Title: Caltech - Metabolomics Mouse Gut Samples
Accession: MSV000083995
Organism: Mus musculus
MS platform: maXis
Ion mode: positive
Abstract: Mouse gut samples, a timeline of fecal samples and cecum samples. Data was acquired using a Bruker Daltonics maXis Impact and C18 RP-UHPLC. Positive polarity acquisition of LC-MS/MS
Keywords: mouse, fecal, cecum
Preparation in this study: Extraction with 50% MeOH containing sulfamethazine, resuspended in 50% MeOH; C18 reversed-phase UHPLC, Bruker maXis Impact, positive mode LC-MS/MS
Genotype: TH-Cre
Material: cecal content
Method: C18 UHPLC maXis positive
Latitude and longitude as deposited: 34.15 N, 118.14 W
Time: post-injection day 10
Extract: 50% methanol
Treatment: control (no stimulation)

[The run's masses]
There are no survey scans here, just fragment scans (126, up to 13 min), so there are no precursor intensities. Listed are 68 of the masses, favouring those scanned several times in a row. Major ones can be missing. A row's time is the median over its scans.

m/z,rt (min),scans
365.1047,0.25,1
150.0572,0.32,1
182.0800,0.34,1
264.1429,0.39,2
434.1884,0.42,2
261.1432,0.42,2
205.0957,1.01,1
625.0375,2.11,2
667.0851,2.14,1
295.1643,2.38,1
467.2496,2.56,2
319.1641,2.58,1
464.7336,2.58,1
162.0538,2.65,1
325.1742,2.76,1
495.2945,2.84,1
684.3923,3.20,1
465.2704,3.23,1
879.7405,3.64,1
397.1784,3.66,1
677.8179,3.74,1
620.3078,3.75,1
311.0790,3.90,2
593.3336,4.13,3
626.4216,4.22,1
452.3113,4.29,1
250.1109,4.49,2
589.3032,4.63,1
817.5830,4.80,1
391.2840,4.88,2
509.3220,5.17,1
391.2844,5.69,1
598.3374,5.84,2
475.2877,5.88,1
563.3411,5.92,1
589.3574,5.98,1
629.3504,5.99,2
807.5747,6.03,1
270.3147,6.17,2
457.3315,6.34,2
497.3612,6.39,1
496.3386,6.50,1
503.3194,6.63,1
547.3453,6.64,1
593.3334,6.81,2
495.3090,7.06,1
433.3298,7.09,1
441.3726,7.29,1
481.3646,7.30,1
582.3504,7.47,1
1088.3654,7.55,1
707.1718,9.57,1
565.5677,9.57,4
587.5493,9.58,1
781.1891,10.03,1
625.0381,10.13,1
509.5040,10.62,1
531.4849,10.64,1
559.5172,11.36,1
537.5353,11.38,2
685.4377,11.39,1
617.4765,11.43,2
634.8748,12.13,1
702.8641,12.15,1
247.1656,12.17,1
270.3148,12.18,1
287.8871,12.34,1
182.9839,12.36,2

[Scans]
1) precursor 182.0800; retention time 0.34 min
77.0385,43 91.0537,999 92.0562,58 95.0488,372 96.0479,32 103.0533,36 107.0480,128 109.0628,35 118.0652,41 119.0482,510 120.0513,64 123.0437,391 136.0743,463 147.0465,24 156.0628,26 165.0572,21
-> [M+H]+, C9H11NO3, NC(Cc1ccc(O)cc1)C(=O)O, Tyrosine [level 2] A positional isomer or stereoisomer could give the same spectrum. Class: Organic acids and derivatives > Carboxylic acids and derivatives.
Peak assignments:
- 136.0743: C8H10NO+ tyrosine immonium
- 123.0437: C7H7O2+ (C2H5NO lost)
- 119.0482: C8H7O+ (CH5NO2 lost)
- 107.0480: C7H7O+ hydroxybenzyl
- 95.0488: C6H7O+ from *c1ccc(O)cc1
- 91.0537: C7H7+ benzyl/tropylium
- 77.0385: C6H5+ phenyl

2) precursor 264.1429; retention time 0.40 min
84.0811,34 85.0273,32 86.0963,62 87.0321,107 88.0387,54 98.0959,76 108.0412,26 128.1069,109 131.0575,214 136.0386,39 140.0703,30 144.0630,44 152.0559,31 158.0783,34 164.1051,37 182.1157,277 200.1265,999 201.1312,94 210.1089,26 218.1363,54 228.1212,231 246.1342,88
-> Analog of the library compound (CC(C)(C)C(N)C(=O)OCC(=O)C(O)C(O)C(O)CO); mass difference -30.0106, -CH2O. Formula C11H21NO6, [M+H]+. The link is tentative.
Peak assignments:
- 246.1342: C11H20NO5+ (H2O lost)
- 228.1212: C11H18NO4+ (2 H2O lost)
- 218.1363: C10H20NO4+ (CH2O2 lost)
- 200.1265: C10H18NO3+ (CH2O2 + H2O lost)
- 182.1157: C10H16NO2+
- 164.1051: C10H14NO+
- 128.1069: C7H14NO+
- 98.0959: C6H12N+
- 86.0963: C5H12N+
- 85.0273: C4H5O2+
- 84.0811: C5H10N+

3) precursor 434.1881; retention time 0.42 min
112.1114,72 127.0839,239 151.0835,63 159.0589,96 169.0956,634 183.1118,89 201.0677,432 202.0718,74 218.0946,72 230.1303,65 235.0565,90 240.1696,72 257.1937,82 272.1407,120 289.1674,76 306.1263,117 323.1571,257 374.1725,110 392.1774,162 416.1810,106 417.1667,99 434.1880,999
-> C17H32N5O4S2+; most likely C17H31N5O4S2 as [M+H]+. No structure assigned. This scan alone may not settle the call. (p = 0.81).
Peak assignments:
- 434.1880: C17H32N5O4S2+ precursor
- 392.1774: C15H30N5O3S2+ (C2H2O lost)
- 323.1571: C12H27N4O2S2+
- 289.1674: C12H25N4O2S+
- 272.1407: C12H22N3O2S+
- 240.1696: C12H22N3O2+
- 230.1303: C10H20N3OS+
- 183.1118: C9H15N2O2+
- 169.0956: C8H13N2O2+
- 159.0589: C6H11N2OS+
- 112.1114: C7H14N+

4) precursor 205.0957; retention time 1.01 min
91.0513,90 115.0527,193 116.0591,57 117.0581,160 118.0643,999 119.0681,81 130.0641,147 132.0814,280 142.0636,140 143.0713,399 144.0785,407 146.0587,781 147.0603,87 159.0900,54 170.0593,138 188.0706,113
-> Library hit: Tryptophan; C11H12N2O2; [M+H]+; NC(Cc1c[nH]c2ccccc12)C(=O)O. Class: Indoles and derivatives.
Peak assignments:
- 188.0706: C11H10NO2+ (NH3 lost)
- 170.0593: C11H8NO+ (H2O + NH3 lost)
- 159.0900: C10H11N2+ tryptophan immonium
- 146.0587: C9H8NO+ (C2H5NO lost)
- 144.0785: C10H10N+ (CH3NO2 lost)
- 142.0636: C10H8N+ (CH5NO2 lost)
- 132.0814: C9H10N+ from *Cc1c[nH]c2ccccc12
- 130.0641: C9H8N+ indolylmethyl (quinolinium)
- 118.0643: C8H8N+ from *c1c[nH]c2ccccc12
- 115.0527: C9H7+ (C2H6N2O2 lost)

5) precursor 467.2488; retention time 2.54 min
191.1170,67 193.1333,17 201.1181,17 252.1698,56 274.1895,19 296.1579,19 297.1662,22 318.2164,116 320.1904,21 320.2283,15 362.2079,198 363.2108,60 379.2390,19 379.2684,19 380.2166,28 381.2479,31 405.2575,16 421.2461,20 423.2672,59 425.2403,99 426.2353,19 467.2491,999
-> C22H35N4O7+; most likely C22H34N4O7 as [M+H]+. No structure assigned. (p = 0.76). Class: Carboxylic acids and derivatives. This scan alone may not settle the call.
Peak assignments:
- 467.2491: C22H35N4O7+ precursor
- 425.2403: C20H33N4O6+ (C2H2O lost)
- 421.2461: C21H33N4O5+ (CH2O2 lost)
- 381.2479: C19H33N4O4+ (C3H2O3 lost)
- 380.2166: C19H30N3O5+ (C3H5NO2 lost)
- 379.2684: C20H35N4O3+ (C2O4 lost)
- 362.2079: C19H28N3O4+
- 318.2164: C18H28N3O2+
- 296.1579: C14H22N3O4+
- 274.1895: C16H24N3O+
- 252.1698: C13H22N3O2+
- 193.1333: C11H17N2O+
- 191.1170: C11H15N2O+
Candidates for C22H34N4O7 [M+H]+, with the chance of each:
- CC(=O)NC(CCCCN=c1ccn(CCCCC(NC(C)=O)C(=O)O)c(C)c1O)C(=O)O 0.22
- other 0.78

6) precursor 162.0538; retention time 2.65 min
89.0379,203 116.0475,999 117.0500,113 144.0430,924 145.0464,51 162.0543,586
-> C9H8NO2+; most likely C9H7NO2 as [M+H]+. No structure assigned. (p = 0.99).
Peak assignments:
- 162.0543: C9H8NO2+ precursor
- 144.0430: C9H6NO+ (H2O lost)
- 116.0475: C8H6N+ (CH2O2 lost)
- 89.0379: C7H5+ (C2H3NO2 lost)
Candidates for C9H7NO2 [M+H]+, with the chance of each:
- 2,4-Quinolinediol, Oc1cc(O)c2ccccc2n1 0.21
- 2,8-Quinolinediol, O=c1ccc2cccc(O)c2[nH]1 0.06
- quinoline-2,6-diol, Oc1ccc2nc(O)ccc2c1 0.04
- 7-hydroxy-1H-quinolin-2-one, O=c1ccc2ccc(O)cc2[nH]1 0.04
- other 0.65

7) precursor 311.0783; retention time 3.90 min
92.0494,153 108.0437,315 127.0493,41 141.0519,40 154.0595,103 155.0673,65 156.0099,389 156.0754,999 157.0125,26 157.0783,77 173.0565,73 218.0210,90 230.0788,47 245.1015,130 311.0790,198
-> [M+H]+ of C12H14N4O4S, probably Sulfadimethoxine, COc1cc(NS(=O)(=O)c2ccc(N)cc2)nc(OC)n1. (p = 0.79). Class: Benzene and substituted derivatives.
Peak assignments:
- 311.0790: C12H15N4O4S+ precursor
- 245.1015: C12H13N4O2+ (H2O2S lost)
- 218.0210: C6H8N3O4S+ from *S(=O)(=O)Nc1cc(OC)nc(OC)n1
- 156.0754: C6H10N3O2+ from *Nc1cc(OC)nc(OC)n1
- 156.0099: C6H6NO2S+ from *S(=O)(=O)c1ccc(N)cc1
- 154.0595: C6H8N3O2+ from *Nc1cc(OC)nc(OC)n1
- 127.0493: C5H7N2O2+
- 108.0437: C6H6NO+
- 92.0494: C6H6N+ from *c1ccc(N)cc1
Candidates for C12H14N4O4S [M+H]+, with the chance of each:
- Sulfadimethoxine, COc1cc(NS(=O)(=O)c2ccc(N)cc2)nc(OC)n1 0.79
- sulphamoprine, COc1cc(OC)nc(NS(=O)(=O)c2ccc(N)cc2)n1 0.09
- Sulfadoxine, COc1ncnc(NS(=O)(=O)c2ccc(N)cc2)c1OC 0.05
- other 0.07

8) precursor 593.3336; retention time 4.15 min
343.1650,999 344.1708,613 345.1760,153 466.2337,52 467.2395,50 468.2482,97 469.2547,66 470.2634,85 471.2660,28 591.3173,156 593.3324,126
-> C33H45N4O6+; most likely C33H44N4O6 as [M+H]+. No structure assigned. (p = 0.88). Class: Tetrapyrroles and derivatives.
Peak assignments:
- 593.3324: C33H45N4O6+ precursor
- 469.2547: C28H37O6+
- 467.2395: C28H35O6+
Candidates for C33H44N4O6 [M+H]+, with the chance of each:
- CCC1=C(C)C(=O)NC1CC1=NC(=Cc2[nH]c(CC3NC(=O)C(CC)C3C)c(C)c2CCC(=O)O)C(CCC(=O)O)=C1C (in silico) 0.12
- CCC=C(C)C(Cc1[nH]c(C=C2N=C(CC3NC(=O)C(C)=C3CC)C(C)=C2CCC(=O)O)c(CCC(=O)O)c1C)NC=O 0.04
- other 0.84

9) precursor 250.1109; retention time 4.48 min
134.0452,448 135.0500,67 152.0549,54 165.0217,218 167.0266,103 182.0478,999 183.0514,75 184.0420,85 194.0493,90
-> C11H16N5S+; most likely C11H15N5S as [M+H]+. No structure assigned. (p = 0.98). Class: Imidazopyrimidines.
Peak assignments:
- 194.0493: C7H8N5S+ (C4H8 lost)
- 182.0478: C6H8N5S+ (C5H8 lost)
- 165.0217: C6H5N4S+ (C5H11N lost)
- 134.0452: C5H4N5+
Candidates for C11H15N5S [M+H]+, with the chance of each:
- N-(3-methylbut-2-enyl)-2-methylsulfanyl-7H-purin-6-amine, CSc1nc(NCC=C(C)C)c2[nH]cnc2n1 0.34
- other 0.66

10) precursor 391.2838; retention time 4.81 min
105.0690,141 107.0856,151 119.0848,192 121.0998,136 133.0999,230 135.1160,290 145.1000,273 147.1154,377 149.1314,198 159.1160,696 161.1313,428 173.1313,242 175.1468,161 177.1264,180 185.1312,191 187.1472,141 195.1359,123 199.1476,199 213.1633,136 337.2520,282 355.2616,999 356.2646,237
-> C24H39O4+; most likely C24H38O4 as [M+H]+. No structure assigned. (p = 0.81). Class: Steroids and steroid derivatives.
Peak assignments:
- 355.2616: C24H35O2+ (2 H2O lost)
- 337.2520: C24H33O+ (3 H2O lost)
- 213.1633: C16H21+
- 199.1476: C15H19+
- 195.1359: C12H19O2+
- 187.1472: C14H19+
- 185.1312: C14H17+
- 177.1264: C12H17O+
- 175.1468: C13H19+
- 173.1313: C13H17+
- 161.1313: C12H17+
- 159.1160: C12H15+
- 149.1314: C11H17+
- 147.1154: C11H15+
- 145.1000: C11H13+
- 135.1160: C10H15+
- 133.0999: C10H13+
- 121.0998: C9H13+
- 119.0848: C9H11+
- 107.0856: C8H11+
- 105.0690: C8H9+
Candidates, with the chance of each:
- CC(CCC(=O)O)C1CCC2C3CC(=O)C4CC(O)CCC4(C)C3CCC12C as [M+H]+ 0.16
- 3beta,7beta-Dihydroxychol-5-en-24-oic Acid, CC(CCC(=O)O)C1CCC2C3C(O)C=C4CC(O)CCC4(C)C3CCC12C as [M+H]+ 0.06
- Muricholic acid, CC(CCC(=O)O)C1CCC2C3C(O)C(O)C4CC(O)CCC4(C)C3CCC12C as [M+H-H2O]+ 0.04
- 12alpha-hydroxy-3-oxo-5beta-cholan-24-oate, CC(CCC(=O)O)C1CCC2C3CCC4CC(=O)CCC4(C)C3CC(O)C12C as [M+H]+ 0.04
- other 0.70

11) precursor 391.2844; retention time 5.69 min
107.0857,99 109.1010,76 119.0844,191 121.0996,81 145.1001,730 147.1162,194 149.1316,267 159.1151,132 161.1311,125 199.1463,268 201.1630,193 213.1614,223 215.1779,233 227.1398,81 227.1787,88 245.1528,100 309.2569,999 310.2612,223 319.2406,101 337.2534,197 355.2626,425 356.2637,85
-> 12-Ketolithocholic acid, C24H38O4, [M+H]+, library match (level 2). SMILES CC(CCC(=O)O)C1CCC2C3CCC4CC(O)CCC4(C)C3CC(=O)C12C Stereochemistry is not determined. (Lipids and lipid-like molecules / Steroids and steroid derivatives).
Peak assignments:
- 355.2626: C24H35O2+ (2 H2O lost)
- 337.2534: C24H33O+ (3 H2O lost)
- 319.2406: C24H31+
- 309.2569: C23H33+
- 245.1528: C16H21O2+
- 227.1787: C17H23+
- 215.1779: C16H23+
- 213.1614: C16H21+
- 201.1630: C15H21+
- 199.1463: C15H19+
- 161.1311: C12H17+
- 159.1151: C12H15+
- 149.1316: C11H17+
- 147.1162: C11H15+
- 145.1001: C11H13+
- 121.0996: C9H13+
- 119.0844: C9H11+
- 109.1010: C8H13+
- 107.0857: C8H11+

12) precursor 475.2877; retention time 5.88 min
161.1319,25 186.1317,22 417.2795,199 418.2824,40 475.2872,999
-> [M+Na]+ of C22H44O9; best candidate, uncertain: CCCCCCCCOCCOCCOCCOCCOCCOCCOCC(=O)O. (p = 0.62).
Peak assignments:
- 475.2872: C22H44NaO9+ precursor
- 161.1319: C12H17+
Candidates for C22H44O9 [M+Na]+, with the chance of each:
- CCCCCCCCOCCOCCOCCOCCOCCOCCOCC(=O)O 0.62
- other 0.38

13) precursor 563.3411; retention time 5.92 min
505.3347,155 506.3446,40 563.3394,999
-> [M+Na]+ of C26H52O11; best candidate, uncertain: CCCCCCCCOCCOCCOCCOCCOCCOCCOCCOCCOCC(=O)O. This scan alone may not settle the call. (p = 0.60).
Candidates for C26H52O11 [M+Na]+, with the chance of each:
- CCCCCCCCOCCOCCOCCOCCOCCOCCOCCOCCOCC(=O)O 0.60
- other 0.40

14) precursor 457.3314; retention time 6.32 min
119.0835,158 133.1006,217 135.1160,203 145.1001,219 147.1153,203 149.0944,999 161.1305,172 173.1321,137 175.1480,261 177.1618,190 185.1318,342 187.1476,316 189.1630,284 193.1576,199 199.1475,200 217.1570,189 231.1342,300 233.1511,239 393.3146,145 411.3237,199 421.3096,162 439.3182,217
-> C29H45O4+; most likely C29H44O4 as [M+H]+. No structure assigned. (p = 0.85).
Peak assignments:
- 439.3182: C29H43O3+ (H2O lost)
- 421.3096: C29H41O2+ (2 H2O lost)
- 411.3237: C28H43O2+ (CH2O2 lost)
- 393.3146: C28H41O+ (CH2O2 + H2O lost)
- 233.1511: C15H21O2+
- 231.1342: C15H19O2+
- 217.1570: C15H21O+
- 199.1475: C15H19+
- 193.1576: C13H21O+
- 189.1630: C14H21+
- 187.1476: C14H19+
- 185.1318: C14H17+
- 177.1618: C13H21+
- 175.1480: C13H19+
- 173.1321: C13H17+
- 161.1305: C12H17+
- 149.0944: C10H13O+
- 147.1153: C11H15+
- 145.1001: C11H13+
- 135.1160: C10H15+
- 133.1006: C10H13+
- 119.0835: C9H11+
Candidates for C29H44O4 [M+H]+, with the chance of each:
- 30-Norhederagenin, C=C1CCC2(C(=O)O)CCC3(C)C(=CCC4C5(C)CCC(O)C(C)(CO)C5CCC43C)C2C1 0.11
- CC(C)=CCCC1=C2C(CC3(C)C2CC(O)C2C4(C)CCC(O)C(C)C4CCC23C)OC1=O 0.04
- other 0.85

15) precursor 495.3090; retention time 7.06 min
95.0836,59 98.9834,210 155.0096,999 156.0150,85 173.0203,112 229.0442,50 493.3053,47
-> C24H48O8P+; most likely C24H47O8P as [M+H]+. No structure assigned. (p = 0.96). Class: Glycerophospholipids.
Peak assignments:
- 229.0442: C6H14O7P+
- 155.0096: C3H8O5P+
- 98.9834: H4O4P+
- 95.0836: C7H11+

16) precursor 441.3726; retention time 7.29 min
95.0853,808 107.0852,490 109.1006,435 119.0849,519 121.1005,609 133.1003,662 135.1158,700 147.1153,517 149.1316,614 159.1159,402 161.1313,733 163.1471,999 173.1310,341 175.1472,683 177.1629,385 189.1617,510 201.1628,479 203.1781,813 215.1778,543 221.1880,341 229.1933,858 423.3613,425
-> Putatively Soyaspongenol C (C30H48O2, [M+H]+): CC1(C)C=CC2(C)CCC3(C)C(=CCC4C5(C)CCC(O)C(C)(CO)C5CCC43C)C2C1. Compound class: Lipids and lipid-like molecules > Prenol lipids.
Peak assignments:
- 423.3613: C30H47O+ (H2O lost)
- 229.1933: C17H25+
- 221.1880: C15H25O+
- 215.1778: C16H23+
- 203.1781: C15H23+
- 201.1628: C15H21+
- 189.1617: C14H21+
- 177.1629: C13H21+
- 175.1472: C13H19+
- 173.1310: C13H17+
- 163.1471: C12H19+
- 161.1313: C12H17+
- 159.1159: C12H15+
- 149.1316: C11H17+
- 147.1153: C11H15+
- 135.1158: C10H15+
- 133.1003: C10H13+
- 121.1005: C9H13+
- 119.0849: C9H11+
- 109.1006: C8H13+
- 107.0852: C8H11+
- 95.0853: C7H11+

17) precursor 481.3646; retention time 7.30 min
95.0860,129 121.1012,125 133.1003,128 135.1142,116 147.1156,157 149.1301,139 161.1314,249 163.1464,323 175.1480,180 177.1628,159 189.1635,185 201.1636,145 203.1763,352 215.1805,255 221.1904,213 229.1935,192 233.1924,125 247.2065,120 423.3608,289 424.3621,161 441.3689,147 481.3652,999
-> C30H50NaO3+; most likely C30H50O3 as [M+Na]+. No structure assigned. (p = 0.84).
Peak assignments:
- 481.3652: C30H50NaO3+ precursor
- 247.2065: C17H27O+
- 221.1904: C15H25O+
- 201.1636: C15H21+
- 189.1635: C14H21+
- 177.1628: C13H21+
- 175.1480: C13H19+
- 163.1464: C12H19+
- 161.1314: C12H17+
- 147.1156: C11H15+
- 133.1003: C10H13+
- 121.1012: C9H13+
- 95.0860: C7H11+

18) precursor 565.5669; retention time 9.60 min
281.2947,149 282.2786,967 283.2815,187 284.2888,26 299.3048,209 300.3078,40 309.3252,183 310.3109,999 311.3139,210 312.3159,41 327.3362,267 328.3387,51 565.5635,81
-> [M+H]+ of C36H72N2O2; probably N-[2-(hexadecanoylamino)ethyl]octadecanamide, CCCCCCCCCCCCCCCCCC(=O)NCCNC(=O)CCCCCCCCCCCCCCC or a near isomer. (p = 0.73). Class: Fatty Acyls.
Peak assignments:
- 565.5635: C36H73N2O2+ precursor
- 327.3362: C20H43N2O+
- 310.3109: C20H40NO+
- 309.3252: C20H41N2+
- 299.3048: C18H39N2O+
- 282.2786: C18H36NO+
- 281.2947: C18H37N2+

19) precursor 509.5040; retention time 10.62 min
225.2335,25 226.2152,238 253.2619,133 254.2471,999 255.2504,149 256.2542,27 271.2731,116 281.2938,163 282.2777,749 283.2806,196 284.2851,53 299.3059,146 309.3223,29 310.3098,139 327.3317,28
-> [M+H]+ of C32H64N2O2; a weak lead is N-[2-(tetradecanoylamino)ethyl]hexadecanamide, CCCCCCCCCCCCCCCC(=O)NCCNC(=O)CCCCCCCCCCCCC or something close to it. (p = 0.50). Class: Fatty Acyls.
Peak assignments:
- 310.3098: C20H40NO+
- 299.3059: C18H39N2O+
- 282.2777: C18H36NO+
- 281.2938: C18H37N2+
- 271.2731: C16H35N2O+
- 254.2471: C16H32NO+
- 253.2619: C16H33N2+
- 226.2152: C14H28NO+

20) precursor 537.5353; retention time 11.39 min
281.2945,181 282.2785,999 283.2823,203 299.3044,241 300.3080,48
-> [M+H]+ of C34H68N2O2; a weak lead is N-[2-(hexadecanoylamino)ethyl]hexadecanamide, CCCCCCCCCCCCCCCC(=O)NCCNC(=O)CCCCCCCCCCCCCCC or something close to it. (p = 0.68). Class: Fatty Acyls.
Peak assignments:
- 299.3044: C18H39N2O+
- 282.2785: C18H36NO+
- 281.2945: C18H37N2+

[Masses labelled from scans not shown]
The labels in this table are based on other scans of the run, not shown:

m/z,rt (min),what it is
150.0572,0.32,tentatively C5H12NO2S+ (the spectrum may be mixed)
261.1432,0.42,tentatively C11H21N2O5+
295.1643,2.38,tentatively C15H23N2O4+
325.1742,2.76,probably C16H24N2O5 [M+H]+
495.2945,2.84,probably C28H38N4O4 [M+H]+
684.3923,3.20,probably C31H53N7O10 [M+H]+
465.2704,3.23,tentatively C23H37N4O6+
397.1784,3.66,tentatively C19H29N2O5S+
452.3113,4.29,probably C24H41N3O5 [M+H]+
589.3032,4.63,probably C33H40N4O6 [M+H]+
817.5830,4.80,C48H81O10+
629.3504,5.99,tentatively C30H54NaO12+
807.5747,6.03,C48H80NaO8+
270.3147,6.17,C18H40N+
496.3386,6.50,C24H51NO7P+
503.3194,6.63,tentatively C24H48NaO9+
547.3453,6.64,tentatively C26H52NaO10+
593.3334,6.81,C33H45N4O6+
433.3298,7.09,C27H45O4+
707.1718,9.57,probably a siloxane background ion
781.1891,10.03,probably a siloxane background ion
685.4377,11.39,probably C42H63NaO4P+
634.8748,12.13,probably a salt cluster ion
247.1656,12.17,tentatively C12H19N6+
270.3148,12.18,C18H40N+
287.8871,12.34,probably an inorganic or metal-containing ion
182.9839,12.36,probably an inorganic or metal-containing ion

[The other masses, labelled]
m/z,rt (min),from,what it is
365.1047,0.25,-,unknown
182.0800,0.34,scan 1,"putatively Tyrosine, C9H11NO3 [M+H]+"
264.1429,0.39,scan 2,probably C11H21NO6 [M+H]+
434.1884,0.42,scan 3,probably C17H31N5O4S2 [M+H]+
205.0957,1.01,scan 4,"putatively Tryptophan, C11H12N2O2 [M+H]+"
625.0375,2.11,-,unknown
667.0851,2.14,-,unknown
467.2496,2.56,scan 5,probably C22H34N4O7 [M+H]+
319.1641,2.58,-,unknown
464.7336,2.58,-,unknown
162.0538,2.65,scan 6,probably C9H7NO2 [M+H]+
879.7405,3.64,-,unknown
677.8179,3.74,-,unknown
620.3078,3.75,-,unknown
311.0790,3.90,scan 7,"likely Sulfadimethoxine, C12H14N4O4S [M+H]+, often an added standard"
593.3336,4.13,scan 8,probably C33H44N4O6 [M+H]+
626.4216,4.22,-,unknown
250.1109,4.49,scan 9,probably C11H15N5S [M+H]+
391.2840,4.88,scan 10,probably C24H38O4 [M+H]+
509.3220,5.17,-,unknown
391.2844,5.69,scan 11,"putatively 12-Ketolithocholic acid, C24H38O4 [M+H]+"
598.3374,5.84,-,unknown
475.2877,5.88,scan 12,"tentatively CCCCCCCCOCCOCCOCCOCCOCCOCCOCC(=O)O, C22H44O9 [M+Na]+, usually a lab contaminant"
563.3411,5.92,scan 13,"tentatively CCCCCCCCOCCOCCOCCOCCOCCOCCOCCOCCOCC(=O)O, C26H52O11 [M+Na]+, usually a lab contaminant"
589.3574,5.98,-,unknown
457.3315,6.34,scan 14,probably C29H44O4 [M+H]+
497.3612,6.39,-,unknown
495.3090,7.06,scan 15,probably C24H47O8P [M+H]+
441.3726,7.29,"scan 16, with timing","putatively Soyaspongenol C, C30H48O2 [M+H]+, though it may just be [M+H-H2O]+ of the molecule that gives 481.3646 (C30H50O3)"
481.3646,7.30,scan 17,probably C30H50O3 [M+Na]+
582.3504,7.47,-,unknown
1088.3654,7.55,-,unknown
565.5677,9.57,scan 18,"likely N-[2-(hexadecanoylamino)ethyl]octadecanamide or an isomer, C36H72N2O2 [M+H]+, usually a lab contaminant"
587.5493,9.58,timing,"probably [M+Na]+ of the molecule that gives 565.5677 (likely N-[2-(hexadecanoylamino)ethyl]octadecanamide or an isomer), usually a lab contaminant"
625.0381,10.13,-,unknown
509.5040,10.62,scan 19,"tentatively N-[2-(tetradecanoylamino)ethyl]hexadecanamide or an isomer, C32H64N2O2 [M+H]+, usually a lab contaminant"
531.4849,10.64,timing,"probably [M+Na]+ of the molecule that gives 509.5040 (C32H64N2O2), usually a lab contaminant"
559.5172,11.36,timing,"probably [M+Na]+ of the molecule that gives 537.5353 (tentatively N-[2-(hexadecanoylamino)ethyl]hexadecanamide or an isomer), usually a lab contaminant"
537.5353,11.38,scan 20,"tentatively N-[2-(hexadecanoylamino)ethyl]hexadecanamide or an isomer, C34H68N2O2 [M+H]+, usually a lab contaminant"
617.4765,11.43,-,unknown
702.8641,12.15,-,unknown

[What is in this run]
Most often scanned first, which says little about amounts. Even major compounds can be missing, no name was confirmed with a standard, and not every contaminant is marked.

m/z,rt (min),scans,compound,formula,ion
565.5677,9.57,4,"likely N-[2-(hexadecanoylamino)ethyl]octadecanamide or an isomer, usually a lab contaminant",C36H72N2O2,[M+H]+
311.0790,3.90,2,"likely Sulfadimethoxine, often an added standard",C12H14N4O4S,[M+H]+
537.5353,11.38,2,"tentatively N-[2-(hexadecanoylamino)ethyl]hexadecanamide or an isomer, usually a lab contaminant",C34H68N2O2,[M+H]+
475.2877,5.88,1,"tentatively CCCCCCCCOCCOCCOCCOCCOCCOCCOCC(=O)O, usually a lab contaminant",C22H44O9,[M+Na]+
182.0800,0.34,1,putatively Tyrosine,C9H11NO3,[M+H]+
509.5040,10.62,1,"tentatively N-[2-(tetradecanoylamino)ethyl]hexadecanamide or an isomer, usually a lab contaminant",C32H64N2O2,[M+H]+
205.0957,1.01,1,putatively Tryptophan,C11H12N2O2,[M+H]+
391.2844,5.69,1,putatively 12-Ketolithocholic acid,C24H38O4,[M+H]+
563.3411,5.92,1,"tentatively CCCCCCCCOCCOCCOCCOCCOCCOCCOCCOCCOCC(=O)O, usually a lab contaminant",C26H52O11,[M+Na]+